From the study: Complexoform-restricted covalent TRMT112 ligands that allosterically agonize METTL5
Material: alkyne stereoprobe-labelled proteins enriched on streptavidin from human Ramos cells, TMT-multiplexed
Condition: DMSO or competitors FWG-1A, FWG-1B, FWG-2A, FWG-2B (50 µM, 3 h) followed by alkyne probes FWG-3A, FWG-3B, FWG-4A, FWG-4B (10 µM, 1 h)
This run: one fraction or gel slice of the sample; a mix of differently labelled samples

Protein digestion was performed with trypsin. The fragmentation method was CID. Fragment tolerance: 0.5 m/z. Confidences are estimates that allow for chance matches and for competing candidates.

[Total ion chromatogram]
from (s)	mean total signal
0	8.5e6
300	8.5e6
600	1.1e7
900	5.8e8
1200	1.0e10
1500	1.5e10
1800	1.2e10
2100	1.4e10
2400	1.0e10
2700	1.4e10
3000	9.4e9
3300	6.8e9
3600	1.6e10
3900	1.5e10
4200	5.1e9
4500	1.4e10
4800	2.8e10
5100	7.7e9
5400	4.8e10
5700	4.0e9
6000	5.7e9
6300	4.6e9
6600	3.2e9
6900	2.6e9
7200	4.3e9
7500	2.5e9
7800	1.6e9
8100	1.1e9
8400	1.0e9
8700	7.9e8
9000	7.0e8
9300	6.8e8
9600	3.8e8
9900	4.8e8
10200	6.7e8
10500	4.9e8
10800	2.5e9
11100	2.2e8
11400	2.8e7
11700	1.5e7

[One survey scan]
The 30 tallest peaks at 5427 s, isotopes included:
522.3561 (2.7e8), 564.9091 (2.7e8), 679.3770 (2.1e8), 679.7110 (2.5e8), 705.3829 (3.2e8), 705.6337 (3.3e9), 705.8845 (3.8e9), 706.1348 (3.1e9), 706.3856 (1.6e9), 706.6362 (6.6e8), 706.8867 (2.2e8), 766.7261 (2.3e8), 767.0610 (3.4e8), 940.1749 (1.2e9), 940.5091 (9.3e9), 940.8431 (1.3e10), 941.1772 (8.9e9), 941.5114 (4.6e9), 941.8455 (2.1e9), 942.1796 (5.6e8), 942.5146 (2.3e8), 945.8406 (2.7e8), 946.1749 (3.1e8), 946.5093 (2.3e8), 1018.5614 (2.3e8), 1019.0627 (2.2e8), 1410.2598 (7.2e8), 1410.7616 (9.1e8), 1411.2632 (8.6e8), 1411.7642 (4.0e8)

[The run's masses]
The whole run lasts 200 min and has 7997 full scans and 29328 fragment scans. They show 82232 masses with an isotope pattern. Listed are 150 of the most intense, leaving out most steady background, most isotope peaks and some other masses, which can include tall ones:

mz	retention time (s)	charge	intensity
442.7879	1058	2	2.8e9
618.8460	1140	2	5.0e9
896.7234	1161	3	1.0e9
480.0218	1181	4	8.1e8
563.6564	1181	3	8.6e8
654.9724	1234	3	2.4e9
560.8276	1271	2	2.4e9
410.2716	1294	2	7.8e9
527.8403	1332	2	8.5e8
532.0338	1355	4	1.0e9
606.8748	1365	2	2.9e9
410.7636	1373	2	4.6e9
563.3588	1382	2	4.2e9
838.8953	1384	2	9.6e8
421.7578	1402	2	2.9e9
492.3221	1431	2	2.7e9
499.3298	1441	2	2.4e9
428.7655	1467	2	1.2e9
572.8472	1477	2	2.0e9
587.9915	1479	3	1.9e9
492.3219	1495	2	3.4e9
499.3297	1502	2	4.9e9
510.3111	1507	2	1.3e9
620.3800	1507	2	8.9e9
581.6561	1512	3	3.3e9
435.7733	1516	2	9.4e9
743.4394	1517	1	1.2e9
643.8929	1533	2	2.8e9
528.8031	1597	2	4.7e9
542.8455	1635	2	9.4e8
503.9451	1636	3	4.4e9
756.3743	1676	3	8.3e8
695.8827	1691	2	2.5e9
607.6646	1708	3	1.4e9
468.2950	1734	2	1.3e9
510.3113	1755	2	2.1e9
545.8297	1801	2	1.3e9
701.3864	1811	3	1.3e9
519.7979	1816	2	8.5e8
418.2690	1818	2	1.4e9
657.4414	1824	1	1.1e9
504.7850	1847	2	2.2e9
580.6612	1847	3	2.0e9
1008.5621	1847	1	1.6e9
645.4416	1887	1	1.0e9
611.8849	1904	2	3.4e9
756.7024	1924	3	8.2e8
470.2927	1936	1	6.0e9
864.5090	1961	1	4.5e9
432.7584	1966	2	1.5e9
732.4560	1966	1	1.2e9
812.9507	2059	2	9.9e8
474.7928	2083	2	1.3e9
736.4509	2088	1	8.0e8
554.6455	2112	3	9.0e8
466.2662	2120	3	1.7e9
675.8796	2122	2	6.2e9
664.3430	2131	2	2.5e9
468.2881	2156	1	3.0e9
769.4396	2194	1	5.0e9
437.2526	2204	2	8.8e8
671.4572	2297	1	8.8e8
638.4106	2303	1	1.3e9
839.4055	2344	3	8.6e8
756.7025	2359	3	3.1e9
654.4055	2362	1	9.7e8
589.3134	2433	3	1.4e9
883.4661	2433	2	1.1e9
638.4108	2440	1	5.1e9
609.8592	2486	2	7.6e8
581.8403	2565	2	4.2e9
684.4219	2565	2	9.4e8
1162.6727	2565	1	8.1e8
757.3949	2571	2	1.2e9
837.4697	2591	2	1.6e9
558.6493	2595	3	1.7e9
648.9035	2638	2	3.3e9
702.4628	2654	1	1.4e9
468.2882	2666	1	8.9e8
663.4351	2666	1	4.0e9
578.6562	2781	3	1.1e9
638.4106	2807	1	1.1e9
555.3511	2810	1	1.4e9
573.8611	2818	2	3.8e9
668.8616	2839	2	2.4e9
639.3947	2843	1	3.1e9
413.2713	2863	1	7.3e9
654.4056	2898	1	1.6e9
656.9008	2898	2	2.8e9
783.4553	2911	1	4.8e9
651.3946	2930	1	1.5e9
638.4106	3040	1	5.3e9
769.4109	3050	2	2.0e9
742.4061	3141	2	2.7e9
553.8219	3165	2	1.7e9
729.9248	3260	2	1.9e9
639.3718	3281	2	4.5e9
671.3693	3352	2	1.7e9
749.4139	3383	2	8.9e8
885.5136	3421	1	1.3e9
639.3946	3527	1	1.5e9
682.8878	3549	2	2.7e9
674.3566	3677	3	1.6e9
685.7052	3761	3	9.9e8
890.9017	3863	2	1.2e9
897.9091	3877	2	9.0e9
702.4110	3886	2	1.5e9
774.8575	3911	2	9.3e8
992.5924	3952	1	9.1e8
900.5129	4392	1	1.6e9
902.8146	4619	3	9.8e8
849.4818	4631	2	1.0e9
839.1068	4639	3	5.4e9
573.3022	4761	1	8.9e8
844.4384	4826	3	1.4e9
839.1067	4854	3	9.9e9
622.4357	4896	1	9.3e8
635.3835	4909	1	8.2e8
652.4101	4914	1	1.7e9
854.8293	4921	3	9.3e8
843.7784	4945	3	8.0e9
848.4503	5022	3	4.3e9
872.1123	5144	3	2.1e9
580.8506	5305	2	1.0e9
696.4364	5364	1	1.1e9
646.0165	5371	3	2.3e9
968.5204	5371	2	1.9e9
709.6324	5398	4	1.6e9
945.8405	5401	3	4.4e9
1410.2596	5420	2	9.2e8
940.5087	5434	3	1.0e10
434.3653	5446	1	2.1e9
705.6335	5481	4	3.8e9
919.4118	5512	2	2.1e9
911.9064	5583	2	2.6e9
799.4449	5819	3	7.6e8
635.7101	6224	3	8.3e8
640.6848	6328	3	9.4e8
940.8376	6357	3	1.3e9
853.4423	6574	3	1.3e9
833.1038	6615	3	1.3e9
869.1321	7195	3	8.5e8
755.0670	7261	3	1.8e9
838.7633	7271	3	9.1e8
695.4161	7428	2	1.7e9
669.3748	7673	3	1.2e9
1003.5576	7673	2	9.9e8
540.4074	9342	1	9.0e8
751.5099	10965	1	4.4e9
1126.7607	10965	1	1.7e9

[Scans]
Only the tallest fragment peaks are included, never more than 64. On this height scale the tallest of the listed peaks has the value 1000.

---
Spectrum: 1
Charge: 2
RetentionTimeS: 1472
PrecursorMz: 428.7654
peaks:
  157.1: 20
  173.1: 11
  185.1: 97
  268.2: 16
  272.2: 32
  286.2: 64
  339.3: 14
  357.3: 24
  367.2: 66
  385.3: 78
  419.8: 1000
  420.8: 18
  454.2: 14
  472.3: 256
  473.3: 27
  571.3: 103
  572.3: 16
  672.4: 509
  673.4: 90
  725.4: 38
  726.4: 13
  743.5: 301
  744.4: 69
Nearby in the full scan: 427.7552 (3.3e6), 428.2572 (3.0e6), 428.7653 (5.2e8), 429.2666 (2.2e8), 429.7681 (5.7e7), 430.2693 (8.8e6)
Sequences that fit:
  VTIASLPR (possible)
Protein: Inositol 1,4,5-triphosphate receptor associated 2 (IRAG2, Q12912), if the peptide is right
Peak labels: 157.1 -> y1-H2O, 173.1 -> a2, 272.2 -> y2, 286.2 -> a3, 357.3 -> a4, 419.8 -> p-H2O++, 472.3 -> y4 or b5

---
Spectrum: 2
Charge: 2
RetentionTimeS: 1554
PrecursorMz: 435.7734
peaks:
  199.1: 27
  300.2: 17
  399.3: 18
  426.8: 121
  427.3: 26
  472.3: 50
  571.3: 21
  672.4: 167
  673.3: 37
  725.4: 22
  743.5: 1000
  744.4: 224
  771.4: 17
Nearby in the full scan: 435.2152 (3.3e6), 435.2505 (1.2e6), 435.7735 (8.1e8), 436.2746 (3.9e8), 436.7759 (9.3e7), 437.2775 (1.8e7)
Sequences that fit:
  [+42.0106]-ASVVLALR (probable)
Protein: Large ribosomal subunit protein bL27m (MRPL27, Q9P0M9) (or a close relative)
Peak labels: 300.2 -> b3, 399.3 -> b4, 426.8 -> p-H2O++, 472.3 -> y4, 571.3 -> y5

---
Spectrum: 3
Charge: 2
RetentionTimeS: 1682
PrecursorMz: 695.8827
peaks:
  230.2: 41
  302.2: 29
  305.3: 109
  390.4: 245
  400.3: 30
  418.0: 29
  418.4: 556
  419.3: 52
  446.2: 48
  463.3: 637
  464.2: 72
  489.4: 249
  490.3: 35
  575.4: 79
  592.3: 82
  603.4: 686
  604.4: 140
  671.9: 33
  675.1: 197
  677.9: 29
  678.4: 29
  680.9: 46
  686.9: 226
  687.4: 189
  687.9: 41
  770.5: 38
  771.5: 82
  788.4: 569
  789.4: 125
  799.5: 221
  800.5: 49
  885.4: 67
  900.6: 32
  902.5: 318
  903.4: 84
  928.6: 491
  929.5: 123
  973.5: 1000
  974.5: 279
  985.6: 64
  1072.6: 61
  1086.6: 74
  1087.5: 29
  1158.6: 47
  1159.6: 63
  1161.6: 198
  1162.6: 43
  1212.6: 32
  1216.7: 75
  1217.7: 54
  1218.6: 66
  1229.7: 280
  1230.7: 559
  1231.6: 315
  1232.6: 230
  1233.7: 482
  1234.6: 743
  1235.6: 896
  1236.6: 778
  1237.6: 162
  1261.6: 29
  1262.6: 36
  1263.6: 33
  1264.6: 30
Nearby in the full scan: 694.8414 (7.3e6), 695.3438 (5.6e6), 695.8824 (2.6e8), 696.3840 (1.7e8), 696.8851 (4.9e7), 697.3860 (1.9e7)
Sequences that fit:
  [+304.2071]-IANPVEGSSGR (confident)
Protein: Poly(rC)-binding protein 1 (PCBP1, Q15365)
Peak labels: 302.2 -> y3-NH3, 390.4 -> a1, 418.4 -> b1, 419.3 -> b1 isotope, 446.2 -> y5-NH3, 463.3 -> y5, 464.2 -> y5 isotope, 489.4 -> b2, 490.3 -> b2 isotope, 592.3 -> y6, 603.4 -> b3, 604.4 -> b3 isotope, 686.9 -> p-H2O++, 770.5 -> y8-H2O, 771.5 -> y8-NH3 or a5, 788.4 -> y8, 789.4 -> y8 isotope, 799.5 -> b5, 800.5 -> b5 isotope, 885.4 -> y9-NH3, 900.6 -> a6, 902.5 -> y9, 903.4 -> y9 isotope, 928.6 -> b6, 929.5 -> b6 isotope, 973.5 -> y10, 974.5 -> y10 isotope, 985.6 -> b7, 1072.6 -> b8, 1159.6 -> b9, 1216.7 -> b10, 1217.7 -> b10 isotope

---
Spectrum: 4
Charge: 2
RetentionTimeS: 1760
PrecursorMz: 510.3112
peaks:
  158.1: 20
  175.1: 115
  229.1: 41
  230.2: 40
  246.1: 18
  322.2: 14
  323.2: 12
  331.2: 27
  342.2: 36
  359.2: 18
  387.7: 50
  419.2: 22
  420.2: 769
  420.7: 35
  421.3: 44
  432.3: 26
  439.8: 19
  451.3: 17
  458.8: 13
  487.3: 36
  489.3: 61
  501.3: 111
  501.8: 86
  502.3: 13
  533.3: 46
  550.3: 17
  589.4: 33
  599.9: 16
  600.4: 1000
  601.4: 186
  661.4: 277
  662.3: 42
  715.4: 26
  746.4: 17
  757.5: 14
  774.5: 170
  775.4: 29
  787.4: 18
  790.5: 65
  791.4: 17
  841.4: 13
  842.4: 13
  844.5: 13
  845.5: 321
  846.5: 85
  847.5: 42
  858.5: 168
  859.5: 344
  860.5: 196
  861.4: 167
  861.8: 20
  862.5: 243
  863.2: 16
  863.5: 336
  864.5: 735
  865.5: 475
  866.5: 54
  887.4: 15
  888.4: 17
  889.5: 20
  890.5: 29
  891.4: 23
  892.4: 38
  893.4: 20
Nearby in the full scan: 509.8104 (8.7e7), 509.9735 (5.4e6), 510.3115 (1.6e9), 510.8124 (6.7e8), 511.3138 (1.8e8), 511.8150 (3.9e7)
Sequences that fit:
  [+304.2071]-DIGAIAR (possible)
  [+304.2071]-DLGALAR (possible)
Protein: C-X-C chemokine receptor type 3 (CXCR3, P49682) (or a close relative)
Peak labels for the leading candidate: 175.1 -> y1, 229.1 -> y2-NH3, 246.1 -> y2, 342.2 -> y3-NH3, 359.2 -> y3, 420.2 -> b1, 487.3 -> y5, 501.3 -> p-H2O++, 533.3 -> b2, 600.4 -> y6, 601.4 -> y6 isotope, 661.4 -> b4, 662.3 -> b4 isotope, 774.5 -> b5, 775.4 -> b5 isotope, 845.5 -> b6, 846.5 -> b6 isotope

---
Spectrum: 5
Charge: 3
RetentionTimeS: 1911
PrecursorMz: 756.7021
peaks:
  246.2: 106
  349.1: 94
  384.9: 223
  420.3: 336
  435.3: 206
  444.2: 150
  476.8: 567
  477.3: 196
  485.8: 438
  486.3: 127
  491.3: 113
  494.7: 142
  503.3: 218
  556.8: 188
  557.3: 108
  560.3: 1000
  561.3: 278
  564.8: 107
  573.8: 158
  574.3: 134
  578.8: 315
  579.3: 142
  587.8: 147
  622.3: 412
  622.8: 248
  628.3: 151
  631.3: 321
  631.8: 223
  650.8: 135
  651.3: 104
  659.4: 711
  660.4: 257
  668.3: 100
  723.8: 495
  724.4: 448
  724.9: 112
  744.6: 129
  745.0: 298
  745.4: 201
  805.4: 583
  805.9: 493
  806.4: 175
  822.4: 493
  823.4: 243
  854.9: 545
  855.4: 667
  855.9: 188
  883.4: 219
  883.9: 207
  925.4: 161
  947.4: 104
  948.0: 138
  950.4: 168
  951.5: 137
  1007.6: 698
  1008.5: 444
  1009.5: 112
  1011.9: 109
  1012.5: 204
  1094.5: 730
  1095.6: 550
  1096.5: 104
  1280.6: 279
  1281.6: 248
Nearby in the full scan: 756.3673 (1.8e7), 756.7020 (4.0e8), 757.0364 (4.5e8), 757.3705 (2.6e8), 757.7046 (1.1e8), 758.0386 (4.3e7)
Sequences that fit:
  [+304.2071]-N[+0.9840]AHSATTWSGQYVGGAEAR (confident)
Protein: Streptavidin (P22629, Streptomyces avidinii), a common contaminant
Peak labels: 246.2 -> y2, 420.3 -> b1, 444.2 -> b6++, 486.3 -> y5-NH3, 491.3 -> b2, 494.7 -> b7++, 503.3 -> y5, 560.3 -> y6, 561.3 -> y6 isotope, 587.8 -> b8++, 628.3 -> b3, 631.3 -> b9++, 650.8 -> b10-H2O++, 659.4 -> y7, 660.4 -> y7 isotope, 723.8 -> b11++, 805.4 -> b12++, 822.4 -> y8, 823.4 -> y8 isotope, 855.4 -> b13++, 883.4 -> b14++, 947.4 -> b16++, 950.4 -> y9, 1007.6 -> y10, 1008.5 -> y10 isotope, 1012.5 -> b17++, 1094.5 -> y11, 1095.6 -> y11 isotope, 1280.6 -> y12, 1281.6 -> y12 isotope

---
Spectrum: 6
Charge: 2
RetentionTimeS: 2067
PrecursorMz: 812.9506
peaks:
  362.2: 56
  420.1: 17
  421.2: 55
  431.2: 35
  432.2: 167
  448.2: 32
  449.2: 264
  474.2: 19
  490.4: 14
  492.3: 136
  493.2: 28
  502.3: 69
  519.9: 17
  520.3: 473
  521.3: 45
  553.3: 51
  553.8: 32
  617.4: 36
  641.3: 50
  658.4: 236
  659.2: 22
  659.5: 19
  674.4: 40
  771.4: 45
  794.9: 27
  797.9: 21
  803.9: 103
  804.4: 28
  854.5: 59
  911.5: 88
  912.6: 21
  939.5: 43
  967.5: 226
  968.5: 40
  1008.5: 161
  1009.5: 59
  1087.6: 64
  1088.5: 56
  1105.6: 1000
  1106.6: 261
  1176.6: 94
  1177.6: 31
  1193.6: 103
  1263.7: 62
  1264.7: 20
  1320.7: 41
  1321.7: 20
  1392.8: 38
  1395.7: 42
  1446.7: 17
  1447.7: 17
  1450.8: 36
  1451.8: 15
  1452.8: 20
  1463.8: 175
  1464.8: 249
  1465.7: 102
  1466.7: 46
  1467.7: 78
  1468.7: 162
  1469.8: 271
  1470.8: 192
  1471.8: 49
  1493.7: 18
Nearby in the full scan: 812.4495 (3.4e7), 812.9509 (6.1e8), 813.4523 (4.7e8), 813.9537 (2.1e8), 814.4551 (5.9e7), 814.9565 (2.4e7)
Sequences that fit:
  [+304.2071]-GSAPPGPVPEGSIR (confident)
Protein: Glutathione S-transferase omega-1 (GSTO1, P78417)
Peak labels: 362.2 -> b1, 421.2 -> a2, 431.2 -> b2-H2O, 432.2 -> y4, 449.2 -> b2, 492.3 -> a3, 502.3 -> b3-H2O, 520.3 -> b3, 521.3 -> b3 isotope, 553.3 -> y11++, 617.4 -> b4, 641.3 -> y6-NH3, 658.4 -> y6, 659.2 -> y6 isotope, 771.4 -> b6, 803.9 -> p-H2O++, 854.5 -> y8, 911.5 -> y9, 912.6 -> y9 isotope, 939.5 -> a8, 967.5 -> b8, 968.5 -> b8 isotope, 1008.5 -> y10, 1009.5 -> y10 isotope, 1087.6 -> y11-H2O, 1105.6 -> y11, 1106.6 -> y11 isotope, 1176.6 -> y12, 1177.6 -> y12 isotope, 1193.6 -> b10, 1263.7 -> y13, 1264.7 -> y13 isotope, 1320.7 -> b12-NH3, 1321.7 -> b12-NH3 isotope, 1450.8 -> b13, 1451.8 -> b13 isotope

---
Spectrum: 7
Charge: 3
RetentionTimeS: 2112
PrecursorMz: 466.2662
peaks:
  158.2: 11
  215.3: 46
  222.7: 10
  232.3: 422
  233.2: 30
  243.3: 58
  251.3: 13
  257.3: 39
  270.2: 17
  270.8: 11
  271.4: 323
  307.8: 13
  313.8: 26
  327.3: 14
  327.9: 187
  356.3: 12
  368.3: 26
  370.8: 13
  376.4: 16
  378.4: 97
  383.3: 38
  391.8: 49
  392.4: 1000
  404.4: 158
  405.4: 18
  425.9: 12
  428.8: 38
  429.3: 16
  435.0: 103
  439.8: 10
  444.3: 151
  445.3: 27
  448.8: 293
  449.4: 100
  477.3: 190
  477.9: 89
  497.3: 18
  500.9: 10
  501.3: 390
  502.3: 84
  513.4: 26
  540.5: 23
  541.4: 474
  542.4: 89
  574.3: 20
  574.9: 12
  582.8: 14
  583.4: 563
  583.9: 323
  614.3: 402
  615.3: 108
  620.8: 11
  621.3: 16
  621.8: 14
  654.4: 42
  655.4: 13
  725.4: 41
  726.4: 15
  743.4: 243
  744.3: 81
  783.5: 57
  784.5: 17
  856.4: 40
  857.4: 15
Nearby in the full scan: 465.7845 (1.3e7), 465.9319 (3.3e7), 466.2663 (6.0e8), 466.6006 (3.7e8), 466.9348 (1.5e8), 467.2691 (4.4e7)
Sequences that fit:
  [+304.2071]-VHIEIGPDGR (confident)
Protein: Heterogeneous nuclear ribonucleoprotein H (HNRNPH1, P31943) (or a close relative)
Peak labels: 232.3 -> y2, 271.4 -> b2++, 327.9 -> b3++, 392.4 -> b4++, 404.4 -> b1, 405.4 -> b1 isotope, 428.8 -> y8++, 444.3 -> y4, 445.3 -> y4 isotope, 448.8 -> b5++, 477.3 -> b6++, 501.3 -> y5, 502.3 -> y5 isotope, 513.4 -> a2, 541.4 -> b2, 542.4 -> b2 isotope, 574.3 -> b8-H2O++, 583.4 -> b8++, 614.3 -> y6, 615.3 -> y6 isotope, 654.4 -> b3, 655.4 -> b3 isotope, 725.4 -> y7-H2O, 726.4 -> y7-H2O isotope, 743.4 -> y7, 744.3 -> y7 isotope, 783.5 -> b4, 784.5 -> b4 isotope, 856.4 -> y8, 857.4 -> y8 isotope

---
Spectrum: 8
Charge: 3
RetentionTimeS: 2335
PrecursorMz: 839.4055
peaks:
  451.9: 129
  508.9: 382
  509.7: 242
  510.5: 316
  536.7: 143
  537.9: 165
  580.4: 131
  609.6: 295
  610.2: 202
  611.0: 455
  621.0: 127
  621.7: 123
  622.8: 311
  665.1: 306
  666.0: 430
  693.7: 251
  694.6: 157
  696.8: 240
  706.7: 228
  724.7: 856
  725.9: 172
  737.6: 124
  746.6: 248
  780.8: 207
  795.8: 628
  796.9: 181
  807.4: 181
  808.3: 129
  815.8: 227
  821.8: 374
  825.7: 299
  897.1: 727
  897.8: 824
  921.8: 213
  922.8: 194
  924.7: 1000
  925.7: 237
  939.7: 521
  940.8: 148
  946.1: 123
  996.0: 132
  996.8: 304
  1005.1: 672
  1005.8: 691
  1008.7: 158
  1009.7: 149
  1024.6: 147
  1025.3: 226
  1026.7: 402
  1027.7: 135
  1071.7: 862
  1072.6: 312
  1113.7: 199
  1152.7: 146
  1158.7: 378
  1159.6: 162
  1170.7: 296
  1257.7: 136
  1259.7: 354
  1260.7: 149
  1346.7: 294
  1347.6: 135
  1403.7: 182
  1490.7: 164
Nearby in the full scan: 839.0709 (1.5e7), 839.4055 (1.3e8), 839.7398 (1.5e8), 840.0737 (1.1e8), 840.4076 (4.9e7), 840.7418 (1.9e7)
Sequences that fit:
  [+304.2071]-SC[+57.0215]SGVEFSTSGSSNTDTGK[+304.2071] (confident)
Protein: Non-selective voltage-gated ion channel VDAC2 (VDAC2, P45880)
Peak labels: 609.6 -> y3, 665.1 -> b10-H2O++, 693.7 -> b11-H2O++, 724.7 -> y4, 725.9 -> y4 isotope, 795.8 -> b5, 796.9 -> b5 isotope, 825.7 -> y5, 897.1 -> b15++, 924.7 -> b6, 925.7 -> b6 isotope, 939.7 -> y6 or y16++, 1005.1 -> b17++, 1008.7 -> y7-H2O, 1024.6 -> b18-H2O++, 1026.7 -> y7, 1027.7 -> y7 isotope, 1071.7 -> b7, 1072.6 -> b7 isotope, 1113.7 -> y8, 1158.7 -> b8, 1159.6 -> b8 isotope, 1170.7 -> y9, 1257.7 -> y10, 1259.7 -> b9, 1260.7 -> b9 isotope, 1346.7 -> b10, 1347.6 -> b10 isotope, 1403.7 -> b11, 1490.7 -> b12

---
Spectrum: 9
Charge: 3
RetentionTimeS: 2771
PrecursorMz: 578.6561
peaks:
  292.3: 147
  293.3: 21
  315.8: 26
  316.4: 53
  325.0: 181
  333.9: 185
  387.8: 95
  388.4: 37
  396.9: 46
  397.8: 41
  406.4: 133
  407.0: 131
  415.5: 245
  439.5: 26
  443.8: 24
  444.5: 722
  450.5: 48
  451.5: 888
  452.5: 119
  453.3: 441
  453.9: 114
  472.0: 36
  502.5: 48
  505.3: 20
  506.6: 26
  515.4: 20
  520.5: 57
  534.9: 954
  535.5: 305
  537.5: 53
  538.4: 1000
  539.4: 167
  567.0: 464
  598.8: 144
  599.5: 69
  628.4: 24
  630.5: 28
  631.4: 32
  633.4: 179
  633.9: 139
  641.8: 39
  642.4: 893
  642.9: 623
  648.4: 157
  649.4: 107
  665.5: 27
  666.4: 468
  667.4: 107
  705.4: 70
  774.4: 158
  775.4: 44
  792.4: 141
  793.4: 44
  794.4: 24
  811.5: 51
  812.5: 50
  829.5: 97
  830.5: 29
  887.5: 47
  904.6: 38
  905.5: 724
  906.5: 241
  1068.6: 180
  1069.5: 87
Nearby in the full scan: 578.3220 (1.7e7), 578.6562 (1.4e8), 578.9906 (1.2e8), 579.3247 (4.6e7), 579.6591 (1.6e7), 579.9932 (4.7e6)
Sequences that fit:
  [+304.2071]-AEAESLYQSK[+304.2071] (confident)
Protein: Keratin, type II cytoskeletal 1 (KRT1, P04264) (or a close relative), a common contaminant
Peak labels: 333.9 -> y3++, 387.8 -> b5-H2O++, 396.9 -> b5++, 415.5 -> y4++, 444.5 -> b6-H2O++, 451.5 -> y1, 452.5 -> y1 isotope, 453.3 -> b6++, 472.0 -> y5++, 505.3 -> b2, 515.4 -> y6++, 520.5 -> y2-H2O, 534.9 -> b7++, 538.4 -> y2, 539.4 -> y2 isotope, 598.8 -> b8++, 633.4 -> b9-H2O++, 642.4 -> b9++, 648.4 -> y3-H2O, 666.4 -> y3, 667.4 -> y3 isotope, 705.4 -> b4, 774.4 -> b5-H2O, 775.4 -> b5-H2O isotope, 792.4 -> b5, 793.4 -> b5 isotope, 811.5 -> y4-H2O, 829.5 -> y4, 830.5 -> y4 isotope, 887.5 -> b6-H2O, 905.5 -> b6, 906.5 -> b6 isotope, 1068.6 -> b7, 1069.5 -> b7 isotope

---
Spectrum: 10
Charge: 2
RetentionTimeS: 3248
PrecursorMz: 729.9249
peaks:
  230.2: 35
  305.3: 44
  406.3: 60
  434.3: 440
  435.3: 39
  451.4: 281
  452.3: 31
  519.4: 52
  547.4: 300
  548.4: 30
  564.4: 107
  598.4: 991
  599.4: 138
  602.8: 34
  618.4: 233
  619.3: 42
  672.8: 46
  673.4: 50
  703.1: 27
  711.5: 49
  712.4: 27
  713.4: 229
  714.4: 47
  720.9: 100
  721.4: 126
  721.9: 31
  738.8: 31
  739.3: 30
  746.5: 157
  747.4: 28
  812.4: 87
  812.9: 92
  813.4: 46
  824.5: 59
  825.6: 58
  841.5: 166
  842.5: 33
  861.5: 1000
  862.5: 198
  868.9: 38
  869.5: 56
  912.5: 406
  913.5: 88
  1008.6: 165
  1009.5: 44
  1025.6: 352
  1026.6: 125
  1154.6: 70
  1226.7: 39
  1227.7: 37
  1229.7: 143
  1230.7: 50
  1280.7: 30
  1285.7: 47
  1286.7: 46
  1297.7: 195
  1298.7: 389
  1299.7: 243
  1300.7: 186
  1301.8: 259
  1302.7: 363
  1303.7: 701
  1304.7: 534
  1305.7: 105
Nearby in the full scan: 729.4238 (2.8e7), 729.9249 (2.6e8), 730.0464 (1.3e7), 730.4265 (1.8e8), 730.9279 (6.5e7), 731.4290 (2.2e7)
Sequences that fit:
  [+304.2071]-EIAQDFK[+304.2071] (confident)
Protein: Histone H3.3 (H3-3A, P84243) (or a close relative)
Peak labels: 406.3 -> a1, 434.3 -> b1, 435.3 -> b1 isotope, 451.4 -> y1, 452.3 -> y1 isotope, 519.4 -> a2, 547.4 -> b2, 548.4 -> b2 isotope, 598.4 -> y2, 599.4 -> y2 isotope, 618.4 -> b3, 619.3 -> b3 isotope, 713.4 -> y3, 714.4 -> y3 isotope, 720.9 -> p-H2O++, 746.5 -> b4, 747.4 -> b4 isotope, 824.5 -> y4-NH3, 841.5 -> y4, 842.5 -> y4 isotope, 861.5 -> b5, 862.5 -> b5 isotope, 912.5 -> y5, 913.5 -> y5 isotope, 1008.6 -> b6, 1009.5 -> b6 isotope, 1025.6 -> y6, 1026.6 -> y6 isotope

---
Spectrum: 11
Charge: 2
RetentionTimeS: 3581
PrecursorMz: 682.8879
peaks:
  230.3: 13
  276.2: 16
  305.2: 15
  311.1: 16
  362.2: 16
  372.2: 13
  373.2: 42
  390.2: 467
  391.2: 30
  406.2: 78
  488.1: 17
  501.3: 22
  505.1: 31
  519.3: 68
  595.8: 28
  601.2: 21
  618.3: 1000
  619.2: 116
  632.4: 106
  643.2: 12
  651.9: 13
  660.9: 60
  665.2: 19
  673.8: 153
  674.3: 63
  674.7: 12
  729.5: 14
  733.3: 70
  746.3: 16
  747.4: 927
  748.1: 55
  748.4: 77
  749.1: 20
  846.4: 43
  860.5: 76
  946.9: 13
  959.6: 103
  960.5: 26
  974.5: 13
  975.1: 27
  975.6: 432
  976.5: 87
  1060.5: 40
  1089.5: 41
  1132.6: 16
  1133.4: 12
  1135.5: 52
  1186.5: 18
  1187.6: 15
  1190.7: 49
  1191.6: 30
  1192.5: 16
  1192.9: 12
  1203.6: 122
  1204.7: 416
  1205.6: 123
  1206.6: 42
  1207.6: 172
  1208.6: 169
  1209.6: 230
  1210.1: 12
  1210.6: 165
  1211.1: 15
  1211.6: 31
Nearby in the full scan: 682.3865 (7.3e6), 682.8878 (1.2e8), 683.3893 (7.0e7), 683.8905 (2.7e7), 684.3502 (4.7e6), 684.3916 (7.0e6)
Sequences that fit:
  [+304.2071]-TLLDIDNTR (confident)
Protein: Keratin, type I cytoskeletal 9 (KRT9, P35527) (or a close relative), a common contaminant
Peak labels: 373.2 -> y3-NH3, 390.2 -> y3, 391.2 -> y3 isotope, 406.2 -> b1, 501.3 -> b2-H2O, 505.1 -> y4, 519.3 -> b2, 601.2 -> y5-NH3, 618.3 -> y5, 619.2 -> y5 isotope, 632.4 -> b3, 673.8 -> p-H2O++, 733.3 -> y6, 747.4 -> b4, 846.4 -> y7, 860.5 -> b5, 959.6 -> y8, 960.5 -> y8 isotope, 975.6 -> b6, 976.5 -> b6 isotope, 1089.5 -> b7, 1190.7 -> b8, 1191.6 -> b8 isotope

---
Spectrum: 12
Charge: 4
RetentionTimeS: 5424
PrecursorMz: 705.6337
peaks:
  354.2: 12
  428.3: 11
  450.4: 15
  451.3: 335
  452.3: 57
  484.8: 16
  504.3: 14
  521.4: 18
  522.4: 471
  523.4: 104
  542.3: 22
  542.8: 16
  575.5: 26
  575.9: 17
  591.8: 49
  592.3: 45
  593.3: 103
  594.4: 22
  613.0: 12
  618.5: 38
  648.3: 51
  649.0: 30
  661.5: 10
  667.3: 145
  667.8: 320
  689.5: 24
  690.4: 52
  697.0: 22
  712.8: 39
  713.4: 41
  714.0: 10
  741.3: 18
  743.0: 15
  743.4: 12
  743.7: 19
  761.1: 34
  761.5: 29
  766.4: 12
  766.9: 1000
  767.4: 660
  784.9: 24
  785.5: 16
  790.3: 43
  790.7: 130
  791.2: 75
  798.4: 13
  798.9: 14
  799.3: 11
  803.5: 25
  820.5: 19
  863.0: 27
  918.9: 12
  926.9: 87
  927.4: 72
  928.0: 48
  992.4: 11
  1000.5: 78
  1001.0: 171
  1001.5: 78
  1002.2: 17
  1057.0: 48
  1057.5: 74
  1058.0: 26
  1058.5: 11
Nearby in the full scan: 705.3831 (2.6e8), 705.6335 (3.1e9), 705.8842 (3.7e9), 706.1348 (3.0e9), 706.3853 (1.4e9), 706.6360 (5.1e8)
Sequences that fit:
  [+304.2071]-LGEHNIDVLEGNEQFINAAK[+304.2071] (confident)
Protein: Trypsin (P00761, Sus scrofa), a common contaminant
Peak labels: 451.3 -> y1, 452.3 -> y1 isotope, 522.4 -> y2, 523.4 -> y2 isotope, 542.3 -> b7++, 591.8 -> b8++, 593.3 -> y3, 594.4 -> y3 isotope, 648.3 -> b9++, 712.8 -> b10++, 803.5 -> y5-NH3, 863.0 -> b13++, 926.9 -> b14++ or y14++, 1001.0 -> b15++, 1057.0 -> b16++

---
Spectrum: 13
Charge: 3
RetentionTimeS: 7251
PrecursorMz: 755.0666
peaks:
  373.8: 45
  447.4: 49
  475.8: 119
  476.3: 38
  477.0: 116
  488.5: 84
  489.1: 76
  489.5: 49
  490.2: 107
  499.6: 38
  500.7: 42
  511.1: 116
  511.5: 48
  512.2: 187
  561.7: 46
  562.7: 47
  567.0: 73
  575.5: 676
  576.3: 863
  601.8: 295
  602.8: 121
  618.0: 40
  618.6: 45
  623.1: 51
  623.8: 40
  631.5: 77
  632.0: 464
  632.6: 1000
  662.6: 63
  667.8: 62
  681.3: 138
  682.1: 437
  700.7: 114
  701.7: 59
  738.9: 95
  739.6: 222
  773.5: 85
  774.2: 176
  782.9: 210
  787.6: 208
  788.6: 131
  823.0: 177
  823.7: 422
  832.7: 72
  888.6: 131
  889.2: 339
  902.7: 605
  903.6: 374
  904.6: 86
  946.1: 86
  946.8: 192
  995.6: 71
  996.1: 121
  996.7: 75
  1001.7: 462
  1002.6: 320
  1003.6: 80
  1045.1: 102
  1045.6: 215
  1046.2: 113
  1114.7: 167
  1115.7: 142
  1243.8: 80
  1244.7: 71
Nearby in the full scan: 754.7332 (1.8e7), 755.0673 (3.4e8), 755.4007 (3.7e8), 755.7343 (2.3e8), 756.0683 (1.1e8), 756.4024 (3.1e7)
Sequences that fit:
  [+304.2071]-GHYTEGAELVDSVLDVVR (confident)
Protein: Tubulin beta chain (TUBB, P07437) (or a close relative)
Peak labels: 488.5 -> y4, 511.1 -> b7++, 575.5 -> b8++, 632.0 -> b9++, 662.6 -> b3, 700.7 -> y6, 701.7 -> y6 isotope, 738.9 -> b11++, 787.6 -> y7, 788.6 -> y7 isotope, 888.6 -> b14++, 902.7 -> y8, 903.6 -> y8 isotope, 946.1 -> b15++, 995.6 -> b16++, 1001.7 -> y9, 1002.6 -> y9 isotope, 1045.1 -> b17++, 1114.7 -> y10, 1115.7 -> y10 isotope, 1243.8 -> y11, 1244.7 -> y11 isotope

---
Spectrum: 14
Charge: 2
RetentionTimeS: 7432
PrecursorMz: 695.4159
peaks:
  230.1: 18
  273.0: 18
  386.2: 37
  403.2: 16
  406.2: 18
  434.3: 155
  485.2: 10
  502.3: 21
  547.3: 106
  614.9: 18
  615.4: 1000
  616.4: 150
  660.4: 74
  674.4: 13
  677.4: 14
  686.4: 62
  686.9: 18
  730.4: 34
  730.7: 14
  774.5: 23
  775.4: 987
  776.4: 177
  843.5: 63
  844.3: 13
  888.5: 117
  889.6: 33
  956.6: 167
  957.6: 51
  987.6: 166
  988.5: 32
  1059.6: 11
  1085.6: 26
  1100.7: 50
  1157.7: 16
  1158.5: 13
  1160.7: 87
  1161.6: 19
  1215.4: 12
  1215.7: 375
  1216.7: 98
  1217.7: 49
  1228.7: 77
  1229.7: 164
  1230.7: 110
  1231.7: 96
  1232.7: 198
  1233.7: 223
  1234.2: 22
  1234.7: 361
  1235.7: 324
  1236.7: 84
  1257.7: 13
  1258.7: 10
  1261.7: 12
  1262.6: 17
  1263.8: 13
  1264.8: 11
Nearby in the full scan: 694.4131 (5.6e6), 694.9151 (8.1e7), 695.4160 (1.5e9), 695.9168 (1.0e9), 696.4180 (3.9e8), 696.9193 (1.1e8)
Sequences that fit:
  [+304.2071]-EIIDLVLDR (confident)
Protein: Tubulin alpha-1A chain (TUBA1A, Q71U36) (or a close relative)
Peak labels: 386.2 -> y3-NH3, 403.2 -> y3, 434.3 -> b1, 502.3 -> y4, 547.3 -> b2, 615.4 -> y5, 616.4 -> y5 isotope, 660.4 -> b3, 686.4 -> p-H2O++, 730.4 -> y6, 775.4 -> b4, 776.4 -> b4 isotope, 843.5 -> y7, 844.3 -> y7 isotope, 888.5 -> b5, 889.6 -> b5 isotope, 956.6 -> y8, 957.6 -> y8 isotope, 987.6 -> b6, 988.5 -> b6 isotope, 1100.7 -> b7, 1215.7 -> b8, 1216.7 -> b8 isotope

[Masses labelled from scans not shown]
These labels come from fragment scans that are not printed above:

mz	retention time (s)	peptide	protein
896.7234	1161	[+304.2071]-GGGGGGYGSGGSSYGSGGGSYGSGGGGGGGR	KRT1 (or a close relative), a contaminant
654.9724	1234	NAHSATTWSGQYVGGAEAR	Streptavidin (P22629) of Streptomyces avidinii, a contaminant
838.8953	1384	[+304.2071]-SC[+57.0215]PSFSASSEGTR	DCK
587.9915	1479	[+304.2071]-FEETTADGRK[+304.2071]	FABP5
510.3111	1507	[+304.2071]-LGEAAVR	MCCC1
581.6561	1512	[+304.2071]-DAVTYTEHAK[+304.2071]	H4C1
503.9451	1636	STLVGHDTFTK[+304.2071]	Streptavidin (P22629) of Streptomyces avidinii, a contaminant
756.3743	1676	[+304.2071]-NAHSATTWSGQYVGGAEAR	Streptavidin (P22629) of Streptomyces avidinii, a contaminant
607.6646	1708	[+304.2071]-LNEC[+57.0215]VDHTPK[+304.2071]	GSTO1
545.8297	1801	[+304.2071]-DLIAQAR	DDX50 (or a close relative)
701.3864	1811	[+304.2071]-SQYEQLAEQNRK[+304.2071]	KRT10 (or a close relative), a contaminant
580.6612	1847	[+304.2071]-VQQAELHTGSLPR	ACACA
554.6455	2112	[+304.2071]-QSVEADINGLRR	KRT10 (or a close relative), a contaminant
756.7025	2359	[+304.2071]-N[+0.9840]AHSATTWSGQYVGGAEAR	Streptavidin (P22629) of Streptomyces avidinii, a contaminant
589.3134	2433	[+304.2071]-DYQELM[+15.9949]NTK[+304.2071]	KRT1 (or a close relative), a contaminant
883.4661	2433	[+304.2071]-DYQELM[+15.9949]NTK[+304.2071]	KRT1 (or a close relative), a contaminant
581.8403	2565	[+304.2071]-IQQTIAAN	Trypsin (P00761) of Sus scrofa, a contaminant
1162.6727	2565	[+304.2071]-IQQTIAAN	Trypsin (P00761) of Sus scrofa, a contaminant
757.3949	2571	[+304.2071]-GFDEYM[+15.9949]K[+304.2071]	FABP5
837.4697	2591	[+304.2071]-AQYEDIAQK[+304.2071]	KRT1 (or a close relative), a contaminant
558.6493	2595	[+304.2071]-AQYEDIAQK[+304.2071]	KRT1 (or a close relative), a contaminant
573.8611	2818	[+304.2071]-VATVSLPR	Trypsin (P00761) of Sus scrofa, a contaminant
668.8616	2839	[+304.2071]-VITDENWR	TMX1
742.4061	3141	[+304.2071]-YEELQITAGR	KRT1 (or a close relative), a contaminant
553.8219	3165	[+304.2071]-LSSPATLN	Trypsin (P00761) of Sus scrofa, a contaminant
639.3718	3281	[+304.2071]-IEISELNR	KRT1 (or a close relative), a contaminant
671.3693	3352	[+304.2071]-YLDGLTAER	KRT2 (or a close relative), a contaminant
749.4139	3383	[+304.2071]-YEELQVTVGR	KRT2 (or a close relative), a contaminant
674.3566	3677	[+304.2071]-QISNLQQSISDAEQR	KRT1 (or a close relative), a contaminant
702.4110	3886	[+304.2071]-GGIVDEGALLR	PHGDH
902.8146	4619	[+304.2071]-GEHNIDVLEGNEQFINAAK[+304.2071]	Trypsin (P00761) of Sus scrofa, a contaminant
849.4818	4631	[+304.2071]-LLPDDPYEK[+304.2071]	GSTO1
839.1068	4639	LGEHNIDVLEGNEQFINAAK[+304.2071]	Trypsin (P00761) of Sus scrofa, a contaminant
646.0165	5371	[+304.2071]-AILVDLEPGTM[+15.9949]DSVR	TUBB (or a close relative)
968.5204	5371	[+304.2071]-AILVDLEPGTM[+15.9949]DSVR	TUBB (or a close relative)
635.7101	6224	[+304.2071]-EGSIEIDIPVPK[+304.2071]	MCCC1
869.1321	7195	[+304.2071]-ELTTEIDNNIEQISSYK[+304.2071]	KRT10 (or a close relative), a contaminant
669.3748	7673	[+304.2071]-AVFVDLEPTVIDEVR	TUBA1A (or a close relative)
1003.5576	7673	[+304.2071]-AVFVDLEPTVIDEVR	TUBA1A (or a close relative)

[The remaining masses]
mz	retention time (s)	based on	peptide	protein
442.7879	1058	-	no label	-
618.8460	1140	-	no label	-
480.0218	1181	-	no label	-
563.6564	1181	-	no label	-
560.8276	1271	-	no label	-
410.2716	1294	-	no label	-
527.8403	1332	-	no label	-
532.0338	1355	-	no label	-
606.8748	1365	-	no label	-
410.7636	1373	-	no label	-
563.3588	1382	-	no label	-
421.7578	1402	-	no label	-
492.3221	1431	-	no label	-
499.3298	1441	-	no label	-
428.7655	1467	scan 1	VTIASLPR (uncertain)	IRAG2, if the peptide is right
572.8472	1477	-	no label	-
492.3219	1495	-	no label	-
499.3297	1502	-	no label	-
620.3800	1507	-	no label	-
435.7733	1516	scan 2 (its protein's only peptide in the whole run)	[+42.0106]-ASVVLALR	MRPL27 (or a close relative) (rests on one peptide)
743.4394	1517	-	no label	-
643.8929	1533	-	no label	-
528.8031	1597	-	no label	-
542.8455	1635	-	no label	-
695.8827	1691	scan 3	[+304.2071]-IANPVEGSSGR	PCBP1
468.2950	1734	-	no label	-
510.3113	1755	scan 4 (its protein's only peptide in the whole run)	[+304.2071]-DIGAIAR (I or L uncertain)	CXCR3 (or a close relative) (rests on one peptide)
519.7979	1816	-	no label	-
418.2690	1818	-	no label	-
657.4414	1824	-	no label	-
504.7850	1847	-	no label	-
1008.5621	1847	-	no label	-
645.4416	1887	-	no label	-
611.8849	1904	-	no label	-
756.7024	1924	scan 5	[+304.2071]-N[+0.9840]AHSATTWSGQYVGGAEAR	Streptavidin (P22629) of Streptomyces avidinii, a contaminant
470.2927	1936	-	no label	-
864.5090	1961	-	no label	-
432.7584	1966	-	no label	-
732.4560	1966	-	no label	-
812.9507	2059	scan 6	[+304.2071]-GSAPPGPVPEGSIR	GSTO1
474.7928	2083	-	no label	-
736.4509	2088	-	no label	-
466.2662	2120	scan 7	[+304.2071]-VHIEIGPDGR	HNRNPH1 (or a close relative)
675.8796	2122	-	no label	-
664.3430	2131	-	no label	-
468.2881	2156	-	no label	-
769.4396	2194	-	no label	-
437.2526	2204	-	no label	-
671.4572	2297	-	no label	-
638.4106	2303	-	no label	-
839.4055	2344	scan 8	[+304.2071]-SC[+57.0215]SGVEFSTSGSSNTDTGK[+304.2071]	VDAC2
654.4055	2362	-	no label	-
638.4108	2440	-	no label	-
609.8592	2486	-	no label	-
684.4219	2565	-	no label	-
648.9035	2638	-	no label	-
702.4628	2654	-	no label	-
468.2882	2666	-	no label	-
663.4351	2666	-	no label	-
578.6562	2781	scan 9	[+304.2071]-AEAESLYQSK[+304.2071]	KRT1 (or a close relative), a contaminant
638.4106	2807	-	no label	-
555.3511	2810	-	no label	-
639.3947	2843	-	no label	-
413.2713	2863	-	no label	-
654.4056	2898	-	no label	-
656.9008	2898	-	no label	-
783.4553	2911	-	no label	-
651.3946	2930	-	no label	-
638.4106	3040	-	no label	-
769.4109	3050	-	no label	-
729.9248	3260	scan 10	[+304.2071]-EIAQDFK[+304.2071]	H3-3A (or a close relative)
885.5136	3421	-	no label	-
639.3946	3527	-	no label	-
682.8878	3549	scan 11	[+304.2071]-TLLDIDNTR	KRT9 (or a close relative), a contaminant
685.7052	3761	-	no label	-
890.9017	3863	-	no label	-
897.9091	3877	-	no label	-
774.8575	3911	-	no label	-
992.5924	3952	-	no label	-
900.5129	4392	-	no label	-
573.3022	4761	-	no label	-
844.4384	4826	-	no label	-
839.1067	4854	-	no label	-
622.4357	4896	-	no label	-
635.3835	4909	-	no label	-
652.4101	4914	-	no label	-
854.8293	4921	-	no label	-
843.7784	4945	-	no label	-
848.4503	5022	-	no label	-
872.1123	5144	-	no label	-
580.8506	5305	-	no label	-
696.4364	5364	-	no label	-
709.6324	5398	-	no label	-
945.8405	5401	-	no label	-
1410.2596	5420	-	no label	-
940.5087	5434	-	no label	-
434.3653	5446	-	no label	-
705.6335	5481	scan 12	[+304.2071]-LGEHNIDVLEGNEQFINAAK[+304.2071]	Trypsin (P00761) of Sus scrofa, a contaminant
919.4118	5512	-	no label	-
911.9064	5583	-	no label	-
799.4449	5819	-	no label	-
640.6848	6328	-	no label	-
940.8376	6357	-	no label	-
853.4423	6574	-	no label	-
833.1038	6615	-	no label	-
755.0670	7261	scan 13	[+304.2071]-GHYTEGAELVDSVLDVVR	TUBB (or a close relative)
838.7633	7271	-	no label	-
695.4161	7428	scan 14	[+304.2071]-EIIDLVLDR	TUBA1A (or a close relative)
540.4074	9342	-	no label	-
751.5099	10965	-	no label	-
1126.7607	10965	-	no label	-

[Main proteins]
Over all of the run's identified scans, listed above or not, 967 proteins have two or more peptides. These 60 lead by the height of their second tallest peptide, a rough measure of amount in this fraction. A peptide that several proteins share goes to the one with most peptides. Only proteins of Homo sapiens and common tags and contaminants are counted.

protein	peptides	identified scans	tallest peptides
Trypsin (P00761, Sus scrofa), a common contaminant	26	208	5.4e9 4.2e9 3.8e9
Streptavidin (P22629, Streptomyces avidinii), a common contaminant	14	71	4.4e9 3.1e9 3.5e8
Keratin, type II cytoskeletal 1 (KRT1, P04264), a common contaminant	31	108	4.5e9 2.7e9 1.7e9
Tubulin beta chain (TUBB, P07437)	38	158	1.9e9 1.8e9 5.3e8
Fatty acid-binding protein 5 (FABP5, Q01469)	8	21	1.9e9 1.2e9 2.3e8
Glutathione S-transferase omega-1 (GSTO1, P78417)	12	21	1.4e9 1.0e9 9.9e8
Tubulin alpha-1A chain (TUBA1A, Q71U36) (or a close relative)	12	28	1.7e9 9.9e8 4.9e8
Keratin, type I cytoskeletal 10 (KRT10, P13645), a common contaminant	26	56	1.3e9 9.0e8 8.5e8
Keratin, type II cytoskeletal 2 epidermal (KRT2, P35908), a common contaminant	25	55	1.7e9 8.9e8 5.4e8
Methylcrotonoyl-CoA carboxylase subunit alpha, mitochondrial (MCCC1, Q96RQ3)	21	63	1.3e9 8.3e8 6.2e8
Deoxycytidine kinase (DCK, P27707)	11	26	9.6e8 7.3e8 2.1e8
Nucleophosmin (NPM1, P06748)	6	10	6.5e8 5.8e8 1.6e7
Non-selective voltage-gated ion channel VDAC2 (VDAC2, P45880)	10	34	8.6e8 5.1e8 2.7e8
D-3-phosphoglycerate dehydrogenase (PHGDH, O43175)	14	30	1.5e9 4.6e8 4.5e8
Acetyl-CoA carboxylase 1 (ACACA, Q13085)	53	124	2.0e9 4.5e8 3.9e8
GMP synthase [glutamine-hydrolyzing] (GMPS, P49915)	16	28	4.0e8 4.0e8 1.6e8
Keratin, type I cytoskeletal 9 (KRT9, P35527), a common contaminant	23	62	2.7e9 3.9e8 1.7e8
Histone H4 (H4C1, P62805)	6	10	3.3e9 3.9e8 3.2e7
Far upstream element-binding protein 2 (KHSRP, Q92945)	13	25	5.0e8 3.6e8 2.5e8
Histone H3.3 (H3-3A, P84243) (or a close relative)	2	5	1.9e9 3.6e8
Thioredoxin-related transmembrane protein 1 (TMX1, Q9H3N1)	7	16	2.4e9 2.8e8 6.8e7
Actin, cytoplasmic 2 (ACTG1, P63261)	18	34	2.0e9 2.6e8 2.3e8
Glyceraldehyde-3-phosphate dehydrogenase (GAPDH, P04406)	4	5	5.2e8 2.5e8 4.2e7
Heme oxygenase 2 (HMOX2, P30519)	8	13	5.0e8 2.2e8 2.9e7
Splicing factor 3B subunit 1 (SF3B1, O75533)	22	30	3.5e8 2.1e8 1.6e8
60 kDa heat shock protein, mitochondrial (HSPD1, P10809)	13	28	4.4e8 2.1e8 9.0e7
Tubulin beta-4B chain (TUBB4B, P68371)	4	20	7.2e8 2.0e8 1.4e8
Histone H2B type 1-D (H2BC5, P58876) (or a close relative)	2	2	4.3e8 2.0e8
Pyruvate kinase PKM (PKM, P14618)	12	23	2.1e8 1.8e8 4.1e7
Heat shock protein HSP 90-beta (HSP90AB1, P08238)	13	25	2.2e8 1.7e8 1.6e8
Protein disulfide-isomerase (P4HB, P07237)	15	24	1.9e8 1.7e8 6.3e7
Coronin-1A (CORO1A, P31146)	8	15	1.8e8 1.7e8 8.0e7
Immunoglobulin G-binding protein A (spa, P38507, Staphylococcus aureus), a common contaminant	6	10	2.7e8 1.7e8 1.6e8
Elongation factor 2 (EEF2, P13639)	16	18	2.1e8 1.6e8 6.5e7
DNA-dependent protein kinase catalytic subunit (PRKDC, P78527)	28	40	2.7e8 1.5e8 1.2e8
Muscleblind-like protein 1 (MBNL1, Q9NR56)	3	4	1.8e8 1.5e8 1.0e7
Importin-5 (IPO5, O00410)	16	32	4.8e8 1.4e8 1.2e8
Keratin, type I cytoskeletal 14 (KRT14, P02533), a common contaminant	10	18	5.3e8 1.4e8 8.5e7
ATPase family AAA domain-containing protein 3B (ATAD3B, Q5T9A4)	8	10	1.5e8 1.4e8 2.8e7
Protein disulfide-isomerase A3 (PDIA3, P30101)	11	18	2.2e8 1.3e8 7.5e7
Fructose-bisphosphate aldolase A (ALDOA, P04075)	7	8	3.0e8 1.3e8 1.2e8
Poly(rC)-binding protein 1 (PCBP1, Q15365)	10	18	2.5e9 1.2e8 6.3e7
L-lactate dehydrogenase A chain (LDHA, P00338)	6	9	3.3e8 1.2e8 5.4e7
Raftlin (RFTN1, Q14699)	6	8	1.9e8 1.2e8 2.1e7
Large ribosomal subunit protein eL18 (RPL18, Q07020)	2	5	4.2e8 1.2e8
Inositol 1,4,5-triphosphate receptor associated 2 (IRAG2, Q12912)	5	7	1.2e9 1.1e8 3.6e7
Immunoglobulin lambda constant 2 (IGLC2, P0DOY2) (or a close relative)	2	4	3.6e8 1.1e8
Clathrin heavy chain 1 (CLTC, Q00610)	21	30	1.5e8 1.0e8 9.9e7
Puromycin-sensitive aminopeptidase (NPEPPS, P55786)	9	11	1.1e8 1.0e8 4.2e7
Fatty acid synthase (FASN, P49327)	9	10	1.0e8 1.0e8 4.4e7
Non-selective voltage-gated ion channel VDAC3 (VDAC3, Q9Y277)	3	6	5.0e8 1.0e8 2.4e7
ADP/ATP translocase 2 (SLC25A5, P05141)	4	6	1.2e8 9.8e7 8.5e6
Threonylcarbamoyladenosine tRNA methylthiotransferase (CDKAL1, Q5VV42)	9	14	1.8e8 9.7e7 4.6e7
Keratin, type II cytoskeletal 6A (KRT6A, P02538), a common contaminant	10	19	1.4e8 9.3e7 7.4e7
Proteasome subunit beta type-8 (PSMB8, P28062)	4	7	3.2e8 9.3e7 3.2e7
Perilipin-3 (PLIN3, O60664)	5	6	1.1e8 9.3e7 4.8e7
Trifunctional enzyme subunit alpha, mitochondrial (HADHA, P40939)	8	9	1.2e8 9.2e7 4.5e7
Lanosterol 14-alpha demethylase (CYP51A1, Q16850)	4	7	1.7e8 9.1e7 8.2e7
Asparagine synthetase [glutamine-hydrolyzing] (ASNS, P08243)	10	17	2.8e8 9.0e7 5.3e7
Far upstream element-binding protein 3 (FUBP3, Q96I24)	5	7	1.3e8 8.7e7 7.7e7